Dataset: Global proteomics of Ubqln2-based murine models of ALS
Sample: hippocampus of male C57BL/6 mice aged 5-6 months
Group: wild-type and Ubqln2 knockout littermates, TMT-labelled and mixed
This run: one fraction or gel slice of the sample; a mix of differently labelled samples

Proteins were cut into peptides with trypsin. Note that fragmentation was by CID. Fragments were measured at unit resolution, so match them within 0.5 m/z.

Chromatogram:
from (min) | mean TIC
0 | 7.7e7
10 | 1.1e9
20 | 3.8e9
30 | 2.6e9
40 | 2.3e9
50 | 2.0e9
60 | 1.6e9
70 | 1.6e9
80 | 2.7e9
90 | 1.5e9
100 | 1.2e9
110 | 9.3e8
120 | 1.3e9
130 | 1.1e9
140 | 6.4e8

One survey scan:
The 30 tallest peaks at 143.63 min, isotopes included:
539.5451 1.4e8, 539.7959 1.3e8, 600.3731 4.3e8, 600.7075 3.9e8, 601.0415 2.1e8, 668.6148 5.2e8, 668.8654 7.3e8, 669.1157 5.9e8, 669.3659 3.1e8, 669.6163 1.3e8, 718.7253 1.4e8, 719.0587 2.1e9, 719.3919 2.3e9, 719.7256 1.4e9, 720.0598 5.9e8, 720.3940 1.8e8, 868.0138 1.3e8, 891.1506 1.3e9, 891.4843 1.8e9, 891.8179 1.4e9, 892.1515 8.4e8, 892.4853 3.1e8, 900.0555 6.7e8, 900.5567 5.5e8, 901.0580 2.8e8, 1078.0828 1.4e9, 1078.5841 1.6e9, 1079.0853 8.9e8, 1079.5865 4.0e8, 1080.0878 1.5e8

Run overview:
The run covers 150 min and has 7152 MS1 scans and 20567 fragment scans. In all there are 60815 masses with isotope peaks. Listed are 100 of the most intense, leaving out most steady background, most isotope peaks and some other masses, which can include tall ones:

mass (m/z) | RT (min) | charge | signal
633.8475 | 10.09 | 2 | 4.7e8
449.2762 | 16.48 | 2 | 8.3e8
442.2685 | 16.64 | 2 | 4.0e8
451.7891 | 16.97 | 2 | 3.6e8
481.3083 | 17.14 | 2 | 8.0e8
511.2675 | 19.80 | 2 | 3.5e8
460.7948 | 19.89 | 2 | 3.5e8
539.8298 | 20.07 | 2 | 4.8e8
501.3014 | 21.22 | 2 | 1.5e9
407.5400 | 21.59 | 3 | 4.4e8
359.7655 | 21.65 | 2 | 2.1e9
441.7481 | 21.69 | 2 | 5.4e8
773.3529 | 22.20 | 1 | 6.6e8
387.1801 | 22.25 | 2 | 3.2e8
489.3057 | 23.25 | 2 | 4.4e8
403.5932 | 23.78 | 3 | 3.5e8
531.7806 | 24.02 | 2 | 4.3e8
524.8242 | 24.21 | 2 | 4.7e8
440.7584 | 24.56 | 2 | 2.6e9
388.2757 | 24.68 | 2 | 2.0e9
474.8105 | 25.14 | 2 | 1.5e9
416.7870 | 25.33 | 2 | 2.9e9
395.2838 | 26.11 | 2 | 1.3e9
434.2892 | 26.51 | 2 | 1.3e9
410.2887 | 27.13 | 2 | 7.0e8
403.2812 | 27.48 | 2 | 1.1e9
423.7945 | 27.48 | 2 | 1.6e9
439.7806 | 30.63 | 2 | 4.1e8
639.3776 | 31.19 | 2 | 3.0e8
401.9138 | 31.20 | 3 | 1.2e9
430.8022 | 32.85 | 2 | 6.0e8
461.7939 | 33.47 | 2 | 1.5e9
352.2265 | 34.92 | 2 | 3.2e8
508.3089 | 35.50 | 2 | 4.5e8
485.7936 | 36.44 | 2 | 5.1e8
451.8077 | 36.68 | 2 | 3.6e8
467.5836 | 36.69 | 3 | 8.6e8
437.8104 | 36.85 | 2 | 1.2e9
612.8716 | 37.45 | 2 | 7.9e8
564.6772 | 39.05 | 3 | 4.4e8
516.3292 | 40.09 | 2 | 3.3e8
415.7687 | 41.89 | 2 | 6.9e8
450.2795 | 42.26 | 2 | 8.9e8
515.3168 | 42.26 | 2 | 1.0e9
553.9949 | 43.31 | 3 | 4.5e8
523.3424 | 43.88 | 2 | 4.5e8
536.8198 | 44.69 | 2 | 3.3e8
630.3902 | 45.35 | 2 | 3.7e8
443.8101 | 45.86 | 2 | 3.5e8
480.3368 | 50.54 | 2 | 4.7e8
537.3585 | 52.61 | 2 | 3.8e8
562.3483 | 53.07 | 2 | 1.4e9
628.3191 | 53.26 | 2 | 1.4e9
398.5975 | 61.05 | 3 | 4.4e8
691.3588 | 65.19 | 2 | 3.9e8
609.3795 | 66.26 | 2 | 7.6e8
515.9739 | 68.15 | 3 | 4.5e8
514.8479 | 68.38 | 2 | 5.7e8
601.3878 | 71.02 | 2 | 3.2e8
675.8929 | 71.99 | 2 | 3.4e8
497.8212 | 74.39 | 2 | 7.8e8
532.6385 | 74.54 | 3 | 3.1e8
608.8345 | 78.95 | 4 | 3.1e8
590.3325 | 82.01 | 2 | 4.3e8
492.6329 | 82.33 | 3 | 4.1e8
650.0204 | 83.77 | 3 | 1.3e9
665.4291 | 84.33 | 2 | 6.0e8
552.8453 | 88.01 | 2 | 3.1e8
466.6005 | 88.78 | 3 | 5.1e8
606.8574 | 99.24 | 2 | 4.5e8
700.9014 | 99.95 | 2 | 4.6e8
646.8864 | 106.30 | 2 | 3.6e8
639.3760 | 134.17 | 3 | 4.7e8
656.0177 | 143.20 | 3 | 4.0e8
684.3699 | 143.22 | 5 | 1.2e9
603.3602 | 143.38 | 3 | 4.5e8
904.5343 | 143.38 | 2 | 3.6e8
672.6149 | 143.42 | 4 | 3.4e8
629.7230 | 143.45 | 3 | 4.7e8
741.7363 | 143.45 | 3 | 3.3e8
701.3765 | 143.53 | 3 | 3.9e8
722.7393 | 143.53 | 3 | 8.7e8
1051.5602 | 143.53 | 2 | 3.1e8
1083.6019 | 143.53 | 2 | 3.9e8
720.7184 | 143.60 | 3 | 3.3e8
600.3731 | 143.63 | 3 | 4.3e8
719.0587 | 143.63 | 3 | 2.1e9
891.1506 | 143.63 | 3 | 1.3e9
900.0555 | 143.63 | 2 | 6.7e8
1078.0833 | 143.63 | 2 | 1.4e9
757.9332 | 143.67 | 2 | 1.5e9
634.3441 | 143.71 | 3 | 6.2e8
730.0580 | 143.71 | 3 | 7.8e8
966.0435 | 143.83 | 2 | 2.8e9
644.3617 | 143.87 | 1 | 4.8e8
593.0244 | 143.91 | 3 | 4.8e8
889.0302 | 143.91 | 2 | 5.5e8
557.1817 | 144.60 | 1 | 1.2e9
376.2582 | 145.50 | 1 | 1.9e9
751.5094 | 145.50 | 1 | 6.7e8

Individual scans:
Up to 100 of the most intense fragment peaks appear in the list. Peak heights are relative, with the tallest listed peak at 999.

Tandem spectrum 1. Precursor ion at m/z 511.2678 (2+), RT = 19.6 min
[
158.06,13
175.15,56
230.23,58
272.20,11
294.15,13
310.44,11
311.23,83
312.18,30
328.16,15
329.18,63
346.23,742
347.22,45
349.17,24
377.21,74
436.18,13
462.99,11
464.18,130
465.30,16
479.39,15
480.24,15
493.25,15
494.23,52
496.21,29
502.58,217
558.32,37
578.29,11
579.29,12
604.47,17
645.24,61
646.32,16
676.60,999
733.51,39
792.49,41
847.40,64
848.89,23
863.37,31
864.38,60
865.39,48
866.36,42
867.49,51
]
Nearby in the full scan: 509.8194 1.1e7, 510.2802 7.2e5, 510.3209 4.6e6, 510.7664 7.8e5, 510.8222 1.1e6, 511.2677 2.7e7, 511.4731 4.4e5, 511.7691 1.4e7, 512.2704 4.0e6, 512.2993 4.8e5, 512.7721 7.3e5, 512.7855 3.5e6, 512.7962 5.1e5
Top hit: (+229.16)-FSPDGNR [near certain]
What each peak is: 676.60 -> b_4; 346.23 -> y_3; 502.58 -> precursor-H2O++; 464.18 -> b_2; 377.21 -> b_1; 847.40 -> b_6; 329.18 -> y_3-NH3; 645.24 -> y_6; 175.15 -> y_1; 733.51 -> b_5; 558.32 -> y_5; 349.17 -> a_1; 465.30 -> b_2 isotope; 646.32 -> y_6 isotope

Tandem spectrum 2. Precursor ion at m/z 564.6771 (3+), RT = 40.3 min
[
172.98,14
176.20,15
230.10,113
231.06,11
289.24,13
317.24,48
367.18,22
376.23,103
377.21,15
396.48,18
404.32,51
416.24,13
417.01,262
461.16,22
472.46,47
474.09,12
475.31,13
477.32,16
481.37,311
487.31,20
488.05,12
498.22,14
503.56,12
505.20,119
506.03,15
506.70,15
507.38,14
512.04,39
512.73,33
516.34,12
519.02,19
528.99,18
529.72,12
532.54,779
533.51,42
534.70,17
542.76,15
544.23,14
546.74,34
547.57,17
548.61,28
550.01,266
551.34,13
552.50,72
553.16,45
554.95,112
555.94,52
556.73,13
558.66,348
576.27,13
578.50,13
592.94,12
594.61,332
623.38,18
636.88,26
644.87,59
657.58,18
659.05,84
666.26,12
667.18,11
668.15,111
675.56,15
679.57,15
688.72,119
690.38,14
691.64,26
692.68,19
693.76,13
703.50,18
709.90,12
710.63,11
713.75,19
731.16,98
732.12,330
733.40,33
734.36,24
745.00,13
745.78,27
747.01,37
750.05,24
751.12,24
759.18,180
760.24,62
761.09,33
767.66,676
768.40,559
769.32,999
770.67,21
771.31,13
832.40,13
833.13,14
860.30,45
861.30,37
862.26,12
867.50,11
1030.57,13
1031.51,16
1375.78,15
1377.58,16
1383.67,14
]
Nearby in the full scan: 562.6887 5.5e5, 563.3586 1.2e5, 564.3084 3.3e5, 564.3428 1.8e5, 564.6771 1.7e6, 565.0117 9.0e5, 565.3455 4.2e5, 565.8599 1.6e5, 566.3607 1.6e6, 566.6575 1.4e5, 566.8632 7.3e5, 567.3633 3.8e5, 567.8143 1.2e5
Top hit: (+229.16)-SSTPEEVK(+229.16)K(+229.16) [near certain]
What each peak is: 558.66 -> precursor-H2O+++; 594.61 -> y_6++; 481.37 -> y_4++; 417.01 -> y_3++; 688.72 -> y_8++; 505.20 -> b_3; 376.23 -> y_1; 731.16 -> b_5; 659.05 -> b_8++; 644.87 -> y_7++; 404.32 -> b_2; 317.24 -> b_1; 472.46 -> y_4-H2O++; 860.30 -> b_6; 733.40 -> y_2; 367.18 -> y_2++; 487.31 -> b_3-H2O; 506.03 -> b_3 isotope; 377.21 -> y_1 isotope

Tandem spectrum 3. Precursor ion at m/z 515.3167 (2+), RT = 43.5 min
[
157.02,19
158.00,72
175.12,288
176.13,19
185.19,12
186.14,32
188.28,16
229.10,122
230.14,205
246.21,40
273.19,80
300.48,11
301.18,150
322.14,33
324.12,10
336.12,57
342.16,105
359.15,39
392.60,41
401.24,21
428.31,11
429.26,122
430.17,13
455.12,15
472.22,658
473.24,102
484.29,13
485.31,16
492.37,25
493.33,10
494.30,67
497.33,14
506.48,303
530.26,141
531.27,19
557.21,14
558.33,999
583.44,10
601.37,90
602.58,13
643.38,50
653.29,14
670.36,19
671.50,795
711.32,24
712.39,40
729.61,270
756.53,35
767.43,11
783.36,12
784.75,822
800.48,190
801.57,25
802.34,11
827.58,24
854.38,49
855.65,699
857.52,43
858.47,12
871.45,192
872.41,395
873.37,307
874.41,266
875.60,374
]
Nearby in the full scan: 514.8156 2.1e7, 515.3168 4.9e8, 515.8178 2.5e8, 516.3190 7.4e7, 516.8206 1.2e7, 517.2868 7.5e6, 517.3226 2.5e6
Top hit: (+229.16)-AQEILAR [near certain]
What each peak is: 558.33 -> b_3; 671.50 -> b_4; 855.65 -> b_6; 472.22 -> y_4; 506.48 -> precursor-H2O++; 175.12 -> y_1; 729.61 -> y_6; 301.18 -> b_1; 530.26 -> a_3; 429.26 -> b_2; 229.10 -> y_2-NH3; 342.16 -> y_3-NH3; 473.24 -> y_4 isotope; 601.37 -> y_5; 273.19 -> a_1; 158.00 -> y_1-NH3; 643.38 -> a_4; 246.21 -> y_2; 712.39 -> y_6-NH3; 359.15 -> y_3; 756.53 -> a_5; 827.58 -> a_6; 711.32 -> y_6-H2O; 401.24 -> a_2; 430.17 -> b_2 isotope

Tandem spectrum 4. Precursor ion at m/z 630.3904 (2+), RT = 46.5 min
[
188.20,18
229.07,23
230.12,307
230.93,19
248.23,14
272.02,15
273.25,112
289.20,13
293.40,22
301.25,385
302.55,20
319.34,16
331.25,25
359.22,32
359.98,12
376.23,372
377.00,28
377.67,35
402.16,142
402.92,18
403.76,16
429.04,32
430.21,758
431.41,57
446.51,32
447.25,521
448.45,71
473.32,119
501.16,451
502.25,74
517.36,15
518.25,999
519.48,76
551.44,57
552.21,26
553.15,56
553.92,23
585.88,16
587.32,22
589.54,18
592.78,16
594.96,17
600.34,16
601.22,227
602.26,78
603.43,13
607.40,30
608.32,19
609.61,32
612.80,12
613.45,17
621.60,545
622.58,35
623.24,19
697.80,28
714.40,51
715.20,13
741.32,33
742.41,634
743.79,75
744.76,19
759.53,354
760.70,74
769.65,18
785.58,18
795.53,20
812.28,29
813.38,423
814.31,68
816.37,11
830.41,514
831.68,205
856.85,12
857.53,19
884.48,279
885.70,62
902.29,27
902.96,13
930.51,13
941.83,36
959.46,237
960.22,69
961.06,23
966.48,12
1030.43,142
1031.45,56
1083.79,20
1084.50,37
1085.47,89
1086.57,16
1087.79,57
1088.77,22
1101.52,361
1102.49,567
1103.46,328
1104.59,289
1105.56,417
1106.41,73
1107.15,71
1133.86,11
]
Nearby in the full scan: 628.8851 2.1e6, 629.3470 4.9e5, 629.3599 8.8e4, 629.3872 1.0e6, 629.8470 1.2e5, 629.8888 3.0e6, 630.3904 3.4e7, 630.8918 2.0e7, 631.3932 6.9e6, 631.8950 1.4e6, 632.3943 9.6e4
Top hit: (+229.16)-AEAQIAAK(+229.16) [near certain]
What each peak is: 518.25 -> y_3; 430.21 -> b_2; 742.41 -> b_5; 621.60 -> precursor-H2O++; 447.25 -> y_2; 830.41 -> y_6; 501.16 -> b_3; 813.38 -> b_6; 301.25 -> b_1; 376.23 -> y_1; 759.53 -> y_5; 884.48 -> b_7; 959.46 -> y_7; 601.22 -> a_4; 402.16 -> a_2; 473.32 -> a_3; 273.25 -> a_1; 760.70 -> y_5 isotope; 502.25 -> b_3 isotope; 448.45 -> y_2 isotope; 814.31 -> b_6 isotope; 431.41 -> b_2 isotope; 714.40 -> a_5; 359.22 -> y_1-NH3; 795.53 -> b_6-H2O

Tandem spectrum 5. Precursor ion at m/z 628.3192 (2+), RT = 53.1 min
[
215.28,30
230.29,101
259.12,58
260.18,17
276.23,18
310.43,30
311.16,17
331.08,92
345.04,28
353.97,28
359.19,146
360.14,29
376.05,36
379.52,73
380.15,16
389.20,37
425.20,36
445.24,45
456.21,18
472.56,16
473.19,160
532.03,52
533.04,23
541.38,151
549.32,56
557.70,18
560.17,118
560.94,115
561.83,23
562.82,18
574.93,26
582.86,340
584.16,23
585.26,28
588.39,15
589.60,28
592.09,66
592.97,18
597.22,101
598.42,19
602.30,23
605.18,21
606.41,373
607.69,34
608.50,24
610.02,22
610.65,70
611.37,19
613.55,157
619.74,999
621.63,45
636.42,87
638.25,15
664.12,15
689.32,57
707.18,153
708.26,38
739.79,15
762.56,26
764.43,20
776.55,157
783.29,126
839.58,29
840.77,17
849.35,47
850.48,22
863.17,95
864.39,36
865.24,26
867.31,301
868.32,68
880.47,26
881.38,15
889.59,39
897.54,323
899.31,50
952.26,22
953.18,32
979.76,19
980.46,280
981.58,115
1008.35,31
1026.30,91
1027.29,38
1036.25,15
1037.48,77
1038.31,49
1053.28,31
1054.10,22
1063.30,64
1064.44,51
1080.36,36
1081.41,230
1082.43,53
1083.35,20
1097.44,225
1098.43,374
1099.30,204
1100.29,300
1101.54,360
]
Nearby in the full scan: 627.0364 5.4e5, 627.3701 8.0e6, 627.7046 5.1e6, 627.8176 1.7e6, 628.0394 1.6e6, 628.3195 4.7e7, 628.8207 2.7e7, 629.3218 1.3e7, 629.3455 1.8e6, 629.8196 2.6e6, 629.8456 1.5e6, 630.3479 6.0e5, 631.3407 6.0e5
Top hit: (+229.16)-ENFSC(+57.02)LTR [near certain]
What each peak is: 619.74 -> precursor-H2O++; 897.54 -> y_7; 867.31 -> b_5; 980.46 -> b_6; 1081.41 -> b_7; 473.19 -> b_2; 707.18 -> b_4; 359.19 -> b_1; 783.29 -> y_6; 981.58 -> b_6 isotope; 331.08 -> a_1; 636.42 -> y_5; 868.32 -> b_5 isotope; 259.12 -> y_2-NH3; 689.32 -> b_4-H2O; 1082.43 -> b_7 isotope; 849.35 -> b_5-H2O; 445.24 -> a_2; 708.26 -> b_4 isotope; 389.20 -> y_3; 360.14 -> b_1 isotope; 602.30 -> b_3-H2O; 850.48 -> b_5-H2O isotope; 456.21 -> b_2-NH3

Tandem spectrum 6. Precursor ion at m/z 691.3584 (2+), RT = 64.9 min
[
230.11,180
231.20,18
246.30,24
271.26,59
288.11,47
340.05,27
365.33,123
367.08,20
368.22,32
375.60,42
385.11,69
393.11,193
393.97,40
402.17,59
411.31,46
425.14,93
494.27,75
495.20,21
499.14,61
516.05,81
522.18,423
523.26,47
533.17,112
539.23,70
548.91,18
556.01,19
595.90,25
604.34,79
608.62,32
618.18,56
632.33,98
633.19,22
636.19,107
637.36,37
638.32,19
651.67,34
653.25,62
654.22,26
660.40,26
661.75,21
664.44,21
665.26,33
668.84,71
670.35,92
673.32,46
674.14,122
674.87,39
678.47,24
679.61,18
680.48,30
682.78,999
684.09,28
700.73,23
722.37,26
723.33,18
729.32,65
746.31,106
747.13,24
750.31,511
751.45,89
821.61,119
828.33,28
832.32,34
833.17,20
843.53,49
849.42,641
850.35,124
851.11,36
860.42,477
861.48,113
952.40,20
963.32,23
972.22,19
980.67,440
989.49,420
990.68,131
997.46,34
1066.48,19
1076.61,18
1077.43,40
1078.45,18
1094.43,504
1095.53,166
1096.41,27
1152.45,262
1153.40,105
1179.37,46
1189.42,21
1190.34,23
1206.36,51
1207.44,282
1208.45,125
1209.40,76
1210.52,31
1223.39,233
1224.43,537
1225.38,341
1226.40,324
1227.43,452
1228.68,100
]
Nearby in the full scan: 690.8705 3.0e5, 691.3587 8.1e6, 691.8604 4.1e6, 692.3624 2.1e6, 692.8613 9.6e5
Top hit: (+229.16)-YENNVMNIR [near certain]
What each peak is: 682.78 -> precursor-H2O++; 849.42 -> b_5; 750.31 -> b_4; 1094.43 -> b_7; 860.42 -> y_7; 980.67 -> b_6; 522.18 -> b_2; 989.49 -> y_8; 1207.44 -> b_8; 393.11 -> b_1; 1095.53 -> b_7 isotope; 990.68 -> y_8 isotope; 1208.45 -> b_8 isotope; 850.35 -> b_5 isotope; 365.33 -> a_1; 861.48 -> y_7 isotope; 533.17 -> y_4; 636.19 -> b_3; 746.31 -> y_6; 632.33 -> y_5; 751.45 -> b_4 isotope; 494.27 -> a_2; 385.11 -> y_3-NH3; 729.32 -> y_6-NH3; 402.17 -> y_3; 618.18 -> b_3-H2O; 288.11 -> y_2; 523.26 -> b_2 isotope; 393.97 -> b_1 isotope; 1077.43 -> b_7-NH3; 637.36 -> b_3 isotope; 832.32 -> b_5-NH3; 722.37 -> a_4; 747.13 -> y_6 isotope; 963.32 -> b_6-NH3; 633.19 -> y_5 isotope; 833.17 -> b_5-NH3 isotope; 1078.45 -> b_7-NH3 isotope

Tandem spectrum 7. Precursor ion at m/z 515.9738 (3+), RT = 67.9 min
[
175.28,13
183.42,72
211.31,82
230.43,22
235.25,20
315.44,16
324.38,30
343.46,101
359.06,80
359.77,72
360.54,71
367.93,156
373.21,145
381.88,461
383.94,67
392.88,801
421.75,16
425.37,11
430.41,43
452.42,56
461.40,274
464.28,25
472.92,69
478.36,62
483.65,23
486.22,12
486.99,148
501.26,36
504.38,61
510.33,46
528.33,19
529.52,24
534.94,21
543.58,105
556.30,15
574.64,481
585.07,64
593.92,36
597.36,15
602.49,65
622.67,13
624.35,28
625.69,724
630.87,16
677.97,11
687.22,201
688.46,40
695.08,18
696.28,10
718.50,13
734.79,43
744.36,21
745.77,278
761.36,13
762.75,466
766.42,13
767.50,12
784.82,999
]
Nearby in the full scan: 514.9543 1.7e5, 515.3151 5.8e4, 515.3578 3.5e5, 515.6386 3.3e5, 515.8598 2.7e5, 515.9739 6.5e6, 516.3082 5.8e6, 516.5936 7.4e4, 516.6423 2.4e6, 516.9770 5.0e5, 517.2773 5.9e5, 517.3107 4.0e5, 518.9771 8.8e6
Top hit: (+229.16)-LPANHPLLTGQR [near certain]
What each peak is: 784.82 -> y_7; 392.88 -> y_7++; 625.69 -> b_4; 574.64 -> y_5; 762.75 -> b_5; 381.88 -> b_5++; 745.77 -> b_5-NH3; 461.40 -> y_4 or y_8++; 486.99 -> b_7++; 373.21 -> b_5-H2O++; 543.58 -> b_8++; 343.46 -> b_1 or y_3-NH3; 483.65 -> a_3

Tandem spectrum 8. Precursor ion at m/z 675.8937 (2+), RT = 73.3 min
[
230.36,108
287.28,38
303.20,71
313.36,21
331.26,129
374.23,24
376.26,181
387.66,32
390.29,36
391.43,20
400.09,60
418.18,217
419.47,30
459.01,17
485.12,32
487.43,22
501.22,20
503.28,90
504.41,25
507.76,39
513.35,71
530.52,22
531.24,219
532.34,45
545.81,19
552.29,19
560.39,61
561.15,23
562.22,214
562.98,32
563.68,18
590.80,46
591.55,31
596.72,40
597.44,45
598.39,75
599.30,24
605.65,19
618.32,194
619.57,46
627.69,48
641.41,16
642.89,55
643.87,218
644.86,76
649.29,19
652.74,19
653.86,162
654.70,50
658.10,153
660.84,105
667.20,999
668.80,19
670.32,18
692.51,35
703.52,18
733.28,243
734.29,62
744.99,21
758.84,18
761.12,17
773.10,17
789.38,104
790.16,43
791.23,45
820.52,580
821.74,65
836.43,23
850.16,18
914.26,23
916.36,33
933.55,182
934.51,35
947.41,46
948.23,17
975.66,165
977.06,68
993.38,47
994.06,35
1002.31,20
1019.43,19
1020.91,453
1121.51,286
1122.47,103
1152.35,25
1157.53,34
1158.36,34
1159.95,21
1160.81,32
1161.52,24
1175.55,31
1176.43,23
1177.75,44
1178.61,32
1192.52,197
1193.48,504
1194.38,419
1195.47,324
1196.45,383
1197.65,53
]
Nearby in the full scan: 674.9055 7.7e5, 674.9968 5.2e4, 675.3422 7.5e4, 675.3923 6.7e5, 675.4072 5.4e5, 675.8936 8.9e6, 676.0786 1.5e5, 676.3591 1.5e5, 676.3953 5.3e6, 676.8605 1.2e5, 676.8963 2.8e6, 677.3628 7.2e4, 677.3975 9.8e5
Top hit: (+229.16)-TSISGNWK(+229.16) [near certain]
What each peak is: 667.20 -> precursor-H2O++; 820.52 -> y_5; 1020.91 -> y_7; 733.28 -> y_4; 531.24 -> b_3; 418.18 -> b_2; 562.22 -> y_2; 618.32 -> b_4; 933.55 -> y_6; 376.26 -> y_1; 975.66 -> b_7; 331.26 -> b_1; 789.38 -> b_6; 503.28 -> a_3; 513.35 -> b_3-H2O; 303.20 -> a_1; 734.29 -> y_4 isotope; 400.09 -> b_2-H2O; 532.34 -> b_3 isotope; 390.29 -> a_2; 934.51 -> y_6 isotope

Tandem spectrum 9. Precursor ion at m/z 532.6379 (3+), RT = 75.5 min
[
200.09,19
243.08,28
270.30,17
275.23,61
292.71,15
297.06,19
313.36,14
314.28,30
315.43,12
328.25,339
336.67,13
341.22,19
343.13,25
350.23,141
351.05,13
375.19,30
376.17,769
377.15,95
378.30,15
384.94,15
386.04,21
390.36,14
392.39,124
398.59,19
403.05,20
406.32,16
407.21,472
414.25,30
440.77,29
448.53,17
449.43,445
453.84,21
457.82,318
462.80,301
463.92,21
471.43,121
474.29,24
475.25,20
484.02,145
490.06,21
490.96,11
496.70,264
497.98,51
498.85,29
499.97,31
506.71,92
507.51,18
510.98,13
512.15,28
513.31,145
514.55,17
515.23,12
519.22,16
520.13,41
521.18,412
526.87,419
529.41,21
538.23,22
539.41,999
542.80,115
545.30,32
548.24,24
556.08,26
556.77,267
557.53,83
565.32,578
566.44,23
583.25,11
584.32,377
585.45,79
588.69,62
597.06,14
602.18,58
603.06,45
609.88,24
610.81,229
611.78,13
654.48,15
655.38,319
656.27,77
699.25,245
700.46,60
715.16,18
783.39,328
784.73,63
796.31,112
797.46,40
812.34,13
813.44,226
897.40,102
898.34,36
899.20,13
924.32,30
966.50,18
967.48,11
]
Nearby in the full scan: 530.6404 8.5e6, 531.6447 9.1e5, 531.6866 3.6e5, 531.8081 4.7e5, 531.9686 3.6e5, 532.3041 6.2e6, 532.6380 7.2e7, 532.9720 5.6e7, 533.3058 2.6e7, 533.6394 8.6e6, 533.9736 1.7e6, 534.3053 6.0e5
Top hit: (+229.16)-IAVAAQNC(+57.02)YK(+229.16) [near certain]
What each peak is: 539.41 -> y_2; 376.17 -> y_1; 407.21 -> y_4++; 449.43 -> b_7++; 526.87 -> precursor-H2O+++; 521.18 -> y_2-H2O; 584.32 -> b_4; 328.25 -> b_5++; 783.39 -> b_6; 655.38 -> b_5; 699.25 -> y_3; 610.81 -> b_9++; 813.44 -> y_4; 513.31 -> b_3; 350.23 -> y_3++; 392.39 -> b_6++; 471.43 -> y_5++; 796.31 -> y_4-NH3; 897.40 -> b_7; 377.15 -> y_1 isotope; 506.71 -> y_6++; 585.45 -> b_4 isotope; 656.27 -> b_5 isotope; 797.46 -> y_4-NH3 isotope; 898.34 -> b_7 isotope; 414.25 -> b_2; 343.13 -> b_1; 529.41 -> b_8++

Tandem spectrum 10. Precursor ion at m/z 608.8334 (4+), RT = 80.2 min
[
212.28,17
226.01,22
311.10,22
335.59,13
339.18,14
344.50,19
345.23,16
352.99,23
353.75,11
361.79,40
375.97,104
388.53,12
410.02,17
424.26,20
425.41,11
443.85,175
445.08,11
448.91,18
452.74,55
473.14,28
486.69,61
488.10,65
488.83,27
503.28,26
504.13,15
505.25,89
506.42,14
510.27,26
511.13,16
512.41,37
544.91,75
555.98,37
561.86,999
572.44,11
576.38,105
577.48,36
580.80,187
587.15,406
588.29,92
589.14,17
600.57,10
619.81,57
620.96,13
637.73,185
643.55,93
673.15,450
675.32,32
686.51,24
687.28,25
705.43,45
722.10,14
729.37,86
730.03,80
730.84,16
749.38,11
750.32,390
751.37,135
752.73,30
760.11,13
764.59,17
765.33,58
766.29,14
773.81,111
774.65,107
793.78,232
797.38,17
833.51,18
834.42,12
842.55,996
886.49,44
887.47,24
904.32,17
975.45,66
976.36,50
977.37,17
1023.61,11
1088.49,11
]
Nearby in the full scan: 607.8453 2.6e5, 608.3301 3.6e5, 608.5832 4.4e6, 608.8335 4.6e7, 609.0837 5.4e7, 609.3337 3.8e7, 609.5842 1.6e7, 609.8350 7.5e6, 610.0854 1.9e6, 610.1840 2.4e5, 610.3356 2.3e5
Top hit: (+229.16)-DQNYPGAIAIHHPNVAEK(+229.16) [near certain]
What each peak is: 561.86 -> y_14+++; 673.15 -> y_10++; 587.15 -> b_3; 750.32 -> b_4; 793.78 -> y_13++; 580.80 -> y_8++ or b_9++; 443.85 -> y_6++; 751.37 -> b_4 isotope; 773.81 -> b_12++; 576.38 -> y_3; 643.55 -> b_16+++; 588.29 -> b_3 isotope; 505.25 -> y_2; 729.37 -> y_11++; 975.45 -> b_7; 976.36 -> b_7 isotope; 705.43 -> b_11++; 886.49 -> y_6; 512.41 -> y_7++; 577.48 -> y_3 isotope; 675.32 -> y_4; 473.14 -> b_2; 887.47 -> y_6 isotope; 506.42 -> y_2 isotope

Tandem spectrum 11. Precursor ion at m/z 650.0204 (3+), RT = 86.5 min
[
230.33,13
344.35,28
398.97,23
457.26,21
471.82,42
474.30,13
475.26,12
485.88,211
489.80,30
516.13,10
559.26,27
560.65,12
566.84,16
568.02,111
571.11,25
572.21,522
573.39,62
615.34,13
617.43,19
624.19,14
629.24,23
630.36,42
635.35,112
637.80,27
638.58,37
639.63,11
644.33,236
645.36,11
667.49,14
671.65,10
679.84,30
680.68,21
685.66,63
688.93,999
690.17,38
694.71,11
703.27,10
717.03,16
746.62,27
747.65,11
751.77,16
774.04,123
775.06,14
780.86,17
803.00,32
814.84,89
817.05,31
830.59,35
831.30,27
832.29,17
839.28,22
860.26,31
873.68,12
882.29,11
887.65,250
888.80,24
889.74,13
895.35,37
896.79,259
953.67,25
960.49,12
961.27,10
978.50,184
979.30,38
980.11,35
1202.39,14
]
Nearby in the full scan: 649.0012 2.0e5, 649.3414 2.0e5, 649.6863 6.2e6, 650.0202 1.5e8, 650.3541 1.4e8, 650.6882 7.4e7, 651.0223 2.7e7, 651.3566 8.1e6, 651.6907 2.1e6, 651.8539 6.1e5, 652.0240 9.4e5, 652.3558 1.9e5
Top hit: (+229.16)-NLDIERPTYTNLNR [near certain]
What each peak is: 688.93 -> y_11++; 572.21 -> b_3; 887.65 -> b_13++; 644.33 -> precursor-H2O+++; 485.88 -> b_6++; 978.50 -> y_8; 774.04 -> b_11++; 568.02 -> y_9++; 814.84 -> b_5; 685.66 -> b_4; 573.39 -> b_3 isotope; 830.59 -> b_12++; 803.00 -> y_13++; 489.80 -> y_8++; 344.35 -> b_1; 746.62 -> y_12++; 953.67 -> b_6-NH3; 457.26 -> b_2

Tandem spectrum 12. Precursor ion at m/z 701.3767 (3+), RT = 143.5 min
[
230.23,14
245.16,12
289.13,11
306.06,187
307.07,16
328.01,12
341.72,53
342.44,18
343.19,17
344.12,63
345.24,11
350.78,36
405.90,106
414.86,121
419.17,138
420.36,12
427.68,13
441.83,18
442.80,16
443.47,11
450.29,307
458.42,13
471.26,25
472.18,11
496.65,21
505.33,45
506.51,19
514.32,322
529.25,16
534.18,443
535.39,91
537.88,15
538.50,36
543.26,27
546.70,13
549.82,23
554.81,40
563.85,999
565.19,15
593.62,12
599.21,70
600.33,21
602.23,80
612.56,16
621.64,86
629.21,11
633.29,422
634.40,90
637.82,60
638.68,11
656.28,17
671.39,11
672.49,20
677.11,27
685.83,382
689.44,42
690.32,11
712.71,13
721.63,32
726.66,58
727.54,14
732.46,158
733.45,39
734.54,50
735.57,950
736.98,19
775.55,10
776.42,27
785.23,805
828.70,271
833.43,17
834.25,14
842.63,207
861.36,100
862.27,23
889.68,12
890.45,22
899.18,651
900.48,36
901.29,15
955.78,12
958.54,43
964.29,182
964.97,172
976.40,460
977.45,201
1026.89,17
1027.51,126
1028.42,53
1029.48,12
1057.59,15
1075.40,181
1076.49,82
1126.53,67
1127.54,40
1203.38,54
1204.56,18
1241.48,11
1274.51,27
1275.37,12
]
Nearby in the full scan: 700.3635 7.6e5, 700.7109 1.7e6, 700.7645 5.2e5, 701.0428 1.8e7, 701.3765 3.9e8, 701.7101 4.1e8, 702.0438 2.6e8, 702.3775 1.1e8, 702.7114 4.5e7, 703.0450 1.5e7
Top hit: (+229.16)-LQQTQAQVDEVVDIMR [near certain]
What each peak is: 563.85 -> b_8++; 735.57 -> b_11++; 785.23 -> b_12++; 899.18 -> b_14++; 976.40 -> y_8; 534.18 -> y_4; 633.29 -> y_5; 685.83 -> b_10++; 514.32 -> b_7++; 450.29 -> b_6++; 842.63 -> b_13++; 977.45 -> y_8 isotope; 306.06 -> y_2; 964.29 -> b_15++; 1075.40 -> y_9; 732.46 -> y_6; 419.17 -> y_3; 1027.51 -> b_7; 414.86 -> b_5++; 861.36 -> y_7; 634.40 -> y_5 isotope; 621.64 -> b_9++; 1076.49 -> y_9 isotope; 602.23 -> y_10++; 599.21 -> b_3; 1126.53 -> b_8; 637.82 -> y_11++; 1203.38 -> y_10; 1028.42 -> b_7 isotope; 554.81 -> b_8-H2O++; 1127.54 -> b_8 isotope; 733.45 -> y_6 isotope; 538.50 -> y_9++; 1274.51 -> y_11; 471.26 -> b_2; 862.27 -> y_7 isotope; 600.33 -> b_3 isotope; 1204.56 -> y_10 isotope; 1275.37 -> y_11 isotope; 420.36 -> y_3 isotope; 472.18 -> b_2 isotope

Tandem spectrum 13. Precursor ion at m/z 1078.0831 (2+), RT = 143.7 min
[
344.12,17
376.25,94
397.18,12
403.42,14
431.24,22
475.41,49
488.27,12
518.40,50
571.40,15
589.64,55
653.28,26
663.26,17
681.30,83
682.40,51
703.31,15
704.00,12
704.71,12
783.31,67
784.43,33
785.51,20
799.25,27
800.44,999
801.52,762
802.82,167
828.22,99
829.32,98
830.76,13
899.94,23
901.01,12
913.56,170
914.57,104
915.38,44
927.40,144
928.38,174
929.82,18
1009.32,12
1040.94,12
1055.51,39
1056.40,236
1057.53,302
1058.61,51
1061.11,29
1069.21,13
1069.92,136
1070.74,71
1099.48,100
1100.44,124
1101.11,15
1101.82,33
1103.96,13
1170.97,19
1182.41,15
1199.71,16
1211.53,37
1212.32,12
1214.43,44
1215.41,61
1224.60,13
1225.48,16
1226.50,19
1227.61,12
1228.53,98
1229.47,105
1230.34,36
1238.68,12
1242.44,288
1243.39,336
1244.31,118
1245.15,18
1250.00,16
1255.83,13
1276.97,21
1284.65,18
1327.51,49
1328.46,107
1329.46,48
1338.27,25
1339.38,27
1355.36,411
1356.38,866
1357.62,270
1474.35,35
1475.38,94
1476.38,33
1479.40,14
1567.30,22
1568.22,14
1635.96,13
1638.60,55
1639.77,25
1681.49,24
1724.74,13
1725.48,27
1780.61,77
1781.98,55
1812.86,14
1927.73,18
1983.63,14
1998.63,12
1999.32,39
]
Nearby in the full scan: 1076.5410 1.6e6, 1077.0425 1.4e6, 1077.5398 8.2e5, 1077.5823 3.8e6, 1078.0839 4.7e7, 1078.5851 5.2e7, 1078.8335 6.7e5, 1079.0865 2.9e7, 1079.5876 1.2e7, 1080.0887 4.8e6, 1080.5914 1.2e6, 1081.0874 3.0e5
Top hit: (+229.16)-NSSYFVEWIPNNVK(+229.16) [near certain]
What each peak is: 800.44 -> y_5; 1355.36 -> b_9; 1242.44 -> b_8; 1056.40 -> b_7; 913.56 -> y_6; 927.40 -> b_6; 1069.92 -> precursor-NH3++; 914.57 -> y_6 isotope; 1099.48 -> y_7; 828.22 -> b_5; 1228.53 -> y_8; 376.25 -> y_1; 681.30 -> b_4; 783.31 -> y_5-NH3; 475.41 -> y_2; 1214.43 -> a_8; 1211.53 -> y_8-NH3; 784.43 -> y_5-NH3 isotope; 653.28 -> a_4; 431.24 -> b_2

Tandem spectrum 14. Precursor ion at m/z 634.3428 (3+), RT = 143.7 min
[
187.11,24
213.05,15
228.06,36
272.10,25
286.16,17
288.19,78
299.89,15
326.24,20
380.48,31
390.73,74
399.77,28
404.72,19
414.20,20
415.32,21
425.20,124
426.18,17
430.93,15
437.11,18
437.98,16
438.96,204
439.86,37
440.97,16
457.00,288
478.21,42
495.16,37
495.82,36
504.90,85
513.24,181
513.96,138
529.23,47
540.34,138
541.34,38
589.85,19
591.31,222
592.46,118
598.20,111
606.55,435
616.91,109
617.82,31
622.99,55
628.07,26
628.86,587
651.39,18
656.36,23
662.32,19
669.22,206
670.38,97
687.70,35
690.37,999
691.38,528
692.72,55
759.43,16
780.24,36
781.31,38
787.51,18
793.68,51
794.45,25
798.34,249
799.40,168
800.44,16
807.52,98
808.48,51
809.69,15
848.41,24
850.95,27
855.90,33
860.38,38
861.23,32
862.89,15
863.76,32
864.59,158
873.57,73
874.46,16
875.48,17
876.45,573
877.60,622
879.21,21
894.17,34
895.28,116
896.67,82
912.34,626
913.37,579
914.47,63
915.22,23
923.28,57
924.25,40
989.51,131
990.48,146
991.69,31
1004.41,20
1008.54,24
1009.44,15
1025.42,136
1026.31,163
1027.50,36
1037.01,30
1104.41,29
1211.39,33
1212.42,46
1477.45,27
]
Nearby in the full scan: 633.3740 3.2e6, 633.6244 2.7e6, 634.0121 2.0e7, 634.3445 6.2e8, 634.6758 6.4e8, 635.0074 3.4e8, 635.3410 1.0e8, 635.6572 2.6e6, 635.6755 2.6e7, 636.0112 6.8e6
Top hit: (+229.16)-TFLVWINEEDHLR [near certain]
What each peak is: 690.37 -> b_4; 912.34 -> y_7; 876.45 -> b_5; 691.38 -> b_4 isotope; 606.55 -> y_9++; 457.00 -> y_7++; 798.34 -> y_6; 591.31 -> b_3; 669.22 -> y_5; 438.96 -> b_5++; 513.24 -> y_8++; 540.34 -> y_4; 1025.42 -> y_8; 989.51 -> b_6; 425.20 -> y_3; 895.28 -> y_7-NH3; 616.91 -> b_8++; 807.52 -> b_11++; 670.38 -> y_5 isotope; 288.19 -> y_2; 478.21 -> b_2; 781.31 -> y_6-NH3; 541.34 -> y_4 isotope; 495.16 -> b_6++; 1211.39 -> y_9; 399.77 -> y_6++; 426.18 -> y_3 isotope

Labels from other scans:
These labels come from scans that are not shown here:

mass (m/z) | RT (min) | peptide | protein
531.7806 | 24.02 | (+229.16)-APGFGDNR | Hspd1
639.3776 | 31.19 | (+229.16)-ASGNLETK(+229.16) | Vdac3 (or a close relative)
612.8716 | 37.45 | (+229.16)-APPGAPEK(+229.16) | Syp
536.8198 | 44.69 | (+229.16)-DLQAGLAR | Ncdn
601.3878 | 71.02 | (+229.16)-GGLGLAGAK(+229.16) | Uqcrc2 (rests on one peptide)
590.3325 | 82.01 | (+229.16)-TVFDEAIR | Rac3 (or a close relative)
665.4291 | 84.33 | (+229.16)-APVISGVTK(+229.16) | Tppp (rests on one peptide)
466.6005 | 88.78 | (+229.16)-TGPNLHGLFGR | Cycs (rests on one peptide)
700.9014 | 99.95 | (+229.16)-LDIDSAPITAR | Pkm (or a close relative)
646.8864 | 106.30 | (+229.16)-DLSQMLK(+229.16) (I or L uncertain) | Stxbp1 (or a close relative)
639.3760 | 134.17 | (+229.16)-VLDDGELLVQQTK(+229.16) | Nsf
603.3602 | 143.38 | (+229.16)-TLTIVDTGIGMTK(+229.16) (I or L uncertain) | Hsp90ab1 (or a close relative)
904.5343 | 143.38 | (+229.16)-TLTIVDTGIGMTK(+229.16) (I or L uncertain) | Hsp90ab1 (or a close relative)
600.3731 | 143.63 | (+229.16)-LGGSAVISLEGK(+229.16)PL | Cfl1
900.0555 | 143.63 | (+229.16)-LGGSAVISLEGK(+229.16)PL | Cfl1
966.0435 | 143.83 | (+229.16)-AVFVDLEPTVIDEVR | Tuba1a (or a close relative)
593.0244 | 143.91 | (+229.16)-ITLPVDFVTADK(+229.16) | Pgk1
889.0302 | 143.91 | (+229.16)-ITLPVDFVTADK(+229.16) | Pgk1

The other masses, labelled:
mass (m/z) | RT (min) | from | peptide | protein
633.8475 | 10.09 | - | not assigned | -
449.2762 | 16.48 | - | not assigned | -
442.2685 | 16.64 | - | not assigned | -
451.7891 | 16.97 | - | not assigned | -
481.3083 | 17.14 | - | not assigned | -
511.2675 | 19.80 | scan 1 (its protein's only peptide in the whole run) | (+229.16)-FSPDGNR | Wdr1 (rests on one peptide)
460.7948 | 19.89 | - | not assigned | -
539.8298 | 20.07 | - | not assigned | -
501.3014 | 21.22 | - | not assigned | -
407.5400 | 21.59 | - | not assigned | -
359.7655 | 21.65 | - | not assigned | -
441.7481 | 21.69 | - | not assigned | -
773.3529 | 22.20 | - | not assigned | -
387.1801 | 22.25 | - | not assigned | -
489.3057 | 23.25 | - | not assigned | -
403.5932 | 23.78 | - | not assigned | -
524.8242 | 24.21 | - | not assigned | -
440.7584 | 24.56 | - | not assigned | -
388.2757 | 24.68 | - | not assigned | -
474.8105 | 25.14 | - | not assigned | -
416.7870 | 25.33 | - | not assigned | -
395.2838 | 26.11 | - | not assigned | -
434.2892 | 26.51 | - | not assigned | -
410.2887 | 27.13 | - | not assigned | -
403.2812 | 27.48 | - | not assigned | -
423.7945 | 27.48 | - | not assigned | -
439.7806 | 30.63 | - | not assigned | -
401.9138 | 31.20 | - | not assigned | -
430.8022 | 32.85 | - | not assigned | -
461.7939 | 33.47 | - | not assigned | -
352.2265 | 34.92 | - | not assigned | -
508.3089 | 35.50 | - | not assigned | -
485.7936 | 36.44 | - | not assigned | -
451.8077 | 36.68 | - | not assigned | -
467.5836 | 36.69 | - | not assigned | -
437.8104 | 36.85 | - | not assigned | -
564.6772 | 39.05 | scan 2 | (+229.16)-SSTPEEVK(+229.16)K(+229.16) | Cfl1
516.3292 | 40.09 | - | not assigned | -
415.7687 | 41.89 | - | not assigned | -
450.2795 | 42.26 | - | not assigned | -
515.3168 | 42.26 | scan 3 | (+229.16)-AQEILAR | Atp1a3
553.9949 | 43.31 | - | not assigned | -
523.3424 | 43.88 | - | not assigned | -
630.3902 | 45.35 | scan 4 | (+229.16)-AEAQIAAK(+229.16) | Got2
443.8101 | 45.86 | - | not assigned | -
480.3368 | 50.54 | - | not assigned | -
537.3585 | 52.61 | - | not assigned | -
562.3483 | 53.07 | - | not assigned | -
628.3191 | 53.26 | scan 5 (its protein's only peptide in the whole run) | (+229.16)-ENFSC(+57.02)LTR | Mdh1 (rests on one peptide)
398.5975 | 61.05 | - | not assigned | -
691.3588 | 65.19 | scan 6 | (+229.16)-YENNVMNIR | Ppp3ca (or a close relative)
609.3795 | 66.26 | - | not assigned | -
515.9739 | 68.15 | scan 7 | (+229.16)-LPANHPLLTGQR | Atp6v1a
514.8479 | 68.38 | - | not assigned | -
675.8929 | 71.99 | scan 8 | (+229.16)-TSISGNWK(+229.16) | Syn2 (or a close relative)
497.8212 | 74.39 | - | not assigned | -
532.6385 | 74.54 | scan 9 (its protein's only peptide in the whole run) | (+229.16)-IAVAAQNC(+57.02)YK(+229.16) | Tpi1 (rests on one peptide)
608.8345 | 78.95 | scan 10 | (+229.16)-DQNYPGAIAIHHPNVAEK(+229.16) | Protease 1 (P15636) of Achromobacter lyticus, a contaminant
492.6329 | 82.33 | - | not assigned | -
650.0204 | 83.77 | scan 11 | (+229.16)-NLDIERPTYTNLNR | Tuba1a (or a close relative)
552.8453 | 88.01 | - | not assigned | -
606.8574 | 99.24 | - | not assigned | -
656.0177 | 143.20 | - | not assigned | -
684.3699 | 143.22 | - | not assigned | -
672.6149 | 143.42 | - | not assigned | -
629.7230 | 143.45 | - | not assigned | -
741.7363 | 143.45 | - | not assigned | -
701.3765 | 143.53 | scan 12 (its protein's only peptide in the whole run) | (+229.16)-LQQTQAQVDEVVDIMR | Vamp2 (rests on one peptide)
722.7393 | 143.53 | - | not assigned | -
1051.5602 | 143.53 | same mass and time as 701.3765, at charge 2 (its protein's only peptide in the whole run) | (+229.16)-LQQTQAQVDEVVDIMR | Vamp2 (rests on one peptide)
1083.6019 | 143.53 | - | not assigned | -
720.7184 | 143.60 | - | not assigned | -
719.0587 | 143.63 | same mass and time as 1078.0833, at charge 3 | (+229.16)-NSSYFVEWIPNNVK(+229.16) | Tubb4a (or a close relative)
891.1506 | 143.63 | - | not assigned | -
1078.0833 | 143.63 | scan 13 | (+229.16)-NSSYFVEWIPNNVK(+229.16) | Tubb4a (or a close relative)
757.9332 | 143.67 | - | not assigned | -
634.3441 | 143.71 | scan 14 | (+229.16)-TFLVWINEEDHLR | Ckb
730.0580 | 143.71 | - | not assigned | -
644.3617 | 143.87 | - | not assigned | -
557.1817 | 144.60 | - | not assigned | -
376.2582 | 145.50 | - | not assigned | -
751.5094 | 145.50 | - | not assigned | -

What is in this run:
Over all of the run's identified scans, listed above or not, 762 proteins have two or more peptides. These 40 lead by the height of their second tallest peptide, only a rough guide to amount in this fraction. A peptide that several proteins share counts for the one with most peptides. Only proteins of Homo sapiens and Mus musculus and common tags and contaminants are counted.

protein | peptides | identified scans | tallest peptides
Tubulin alpha-1A chain (Tuba1a, P68369) (or a close relative) | 8 | 23 | 2.8e9 1.3e9 3.2e7
Glyceraldehyde-3-phosphate dehydrogenase (Gapdh, P16858) | 5 | 19 | 5.6e8 5.2e8 1.7e8
Cofilin-1 (Cfl1, P18760) | 2 | 4 | 6.7e8 4.4e8
Syntaxin-binding protein 1 (Stxbp1, O08599) | 4 | 26 | 3.6e8 2.5e8 7.9e7
Spectrin alpha chain, non-erythrocytic 1 (Sptan1, P16546) | 12 | 16 | 4.7e8 2.5e8 4.3e7
Isoform M1 of Pyruvate kinase PKM (Pkm, P52480-2) (or a close relative) | 2 | 8 | 4.6e8 2.3e8
Vesicle-fusing ATPase (Nsf, P46460) | 6 | 20 | 4.7e8 2.2e8 5.8e7
Creatine kinase B-type (Ckb, Q04447) | 4 | 26 | 6.2e8 1.8e8 1.6e7
Plasma membrane calcium-transporting ATPase 2 (Atp2b2, Q9R0K7) | 7 | 29 | 1.6e8 1.6e8 4.5e7
Microtubule-associated protein 1B (Map1b, P14873) | 16 | 24 | 1.8e8 1.6e8 5.1e7
Tubulin beta-4A chain (Tubb4a, Q9D6F9) (or a close relative) | 6 | 13 | 1.4e9 1.6e8 1.2e8
V-type proton ATPase subunit D (Atp6v1d, P57746) | 3 | 3 | 2.6e8 1.5e8 7.3e6
Sodium/potassium-transporting ATPase subunit alpha-2 (Atp1a2, Q6PIE5) | 12 | 31 | 1.9e8 1.3e8 9.2e7
Alpha-enolase (Eno1, P17182) | 5 | 24 | 2.2e8 1.2e8 9.9e6
60 kDa heat shock protein, mitochondrial (Hspd1, P63038) | 6 | 15 | 4.3e8 1.1e8 9.0e6
Aconitate hydratase, mitochondrial (Aco2, Q99KI0) | 5 | 8 | 2.1e8 1.1e8 2.9e7
AP-2 complex subunit beta (Ap2b1, Q9DBG3) | 3 | 8 | 1.3e8 1.1e8 7.5e7
14-3-3 protein epsilon (Ywhae, P62259) | 5 | 38 | 1.1e8 9.5e7 1.4e7
Amino acid transporter heavy chain SLC3A2 (Slc3a2, P10852) | 3 | 4 | 1.0e8 8.6e7 1.6e6
Stress-induced-phosphoprotein 1 (Stip1, Q60864) | 5 | 6 | 1.4e8 8.4e7 3.3e6
Fructose-bisphosphate aldolase A (Aldoa, P05064) | 6 | 11 | 1.4e8 7.6e7 4.6e6
Ankyrin-2 (Ank2, Q8C8R3) | 12 | 14 | 1.2e8 7.3e7 3.3e7
Glutamine amidotransferase-like class 1 domain-containing protein 3, mitochondrial (Gatd3, Q9D172) | 4 | 7 | 1.0e8 6.8e7 5.2e6
Transitional endoplasmic reticulum ATPase (Vcp, Q01853) | 3 | 5 | 6.7e7 6.5e7 6.5e6
Heat shock protein HSP 90-beta (Hsp90ab1, P11499) | 5 | 19 | 3.6e8 6.2e7 2.8e6
Synaptotagmin-1 (Syt1, P46096) | 3 | 5 | 1.6e8 6.1e7 4.6e6
Succinyl-CoA:3-ketoacid coenzyme A transferase 1, mitochondrial (Oxct1, Q9D0K2) | 2 | 2 | 6.9e7 5.7e7
Neurochondrin (Ncdn, Q9Z0E0) | 4 | 16 | 3.3e8 5.3e7 1.2e7
Dynamin-1 (Dnm1, P39053) | 5 | 7 | 2.1e8 4.8e7 1.3e7
Spectrin beta chain, non-erythrocytic 1 (Sptbn1, Q62261) | 10 | 14 | 1.0e8 4.1e7 2.8e7
Spectrin beta chain (Sptbn2, Q68FG2) | 11 | 15 | 7.2e7 4.0e7 1.6e7
Myosin-9 (Myh9, Q8VDD5) | 6 | 6 | 5.0e7 4.0e7 1.6e7
NADH-ubiquinone oxidoreductase 75 kDa subunit, mitochondrial (Ndufs1, Q91VD9) | 3 | 6 | 7.1e7 4.0e7 3.0e7
Elongation factor 1-alpha 1 (Eef1a1, P10126) (or a close relative) | 4 | 5 | 1.9e8 3.9e7 1.3e6
V-type proton ATPase 116 kDa subunit a 1 (Atp6v0a1, Q9Z1G4) | 8 | 12 | 1.0e8 3.8e7 4.1e6
Aldo-keto reductase family 1 member B1 (Akr1b1, P45376) | 4 | 5 | 5.6e7 3.8e7 1.9e6
Puromycin-sensitive aminopeptidase (Npepps, Q11011) | 4 | 5 | 7.5e7 3.8e7 2.3e6
Mitogen-activated protein kinase 3 (Mapk3, Q63844) | 2 | 6 | 8.5e7 3.6e7
Tenascin-R (Tnr, Q8BYI9) | 4 | 12 | 5.9e7 3.5e7 1.2e7
Calcium/calmodulin-dependent protein kinase type II subunit beta (Camk2b, P28652) | 4 | 11 | 2.7e8 3.5e7 4.3e6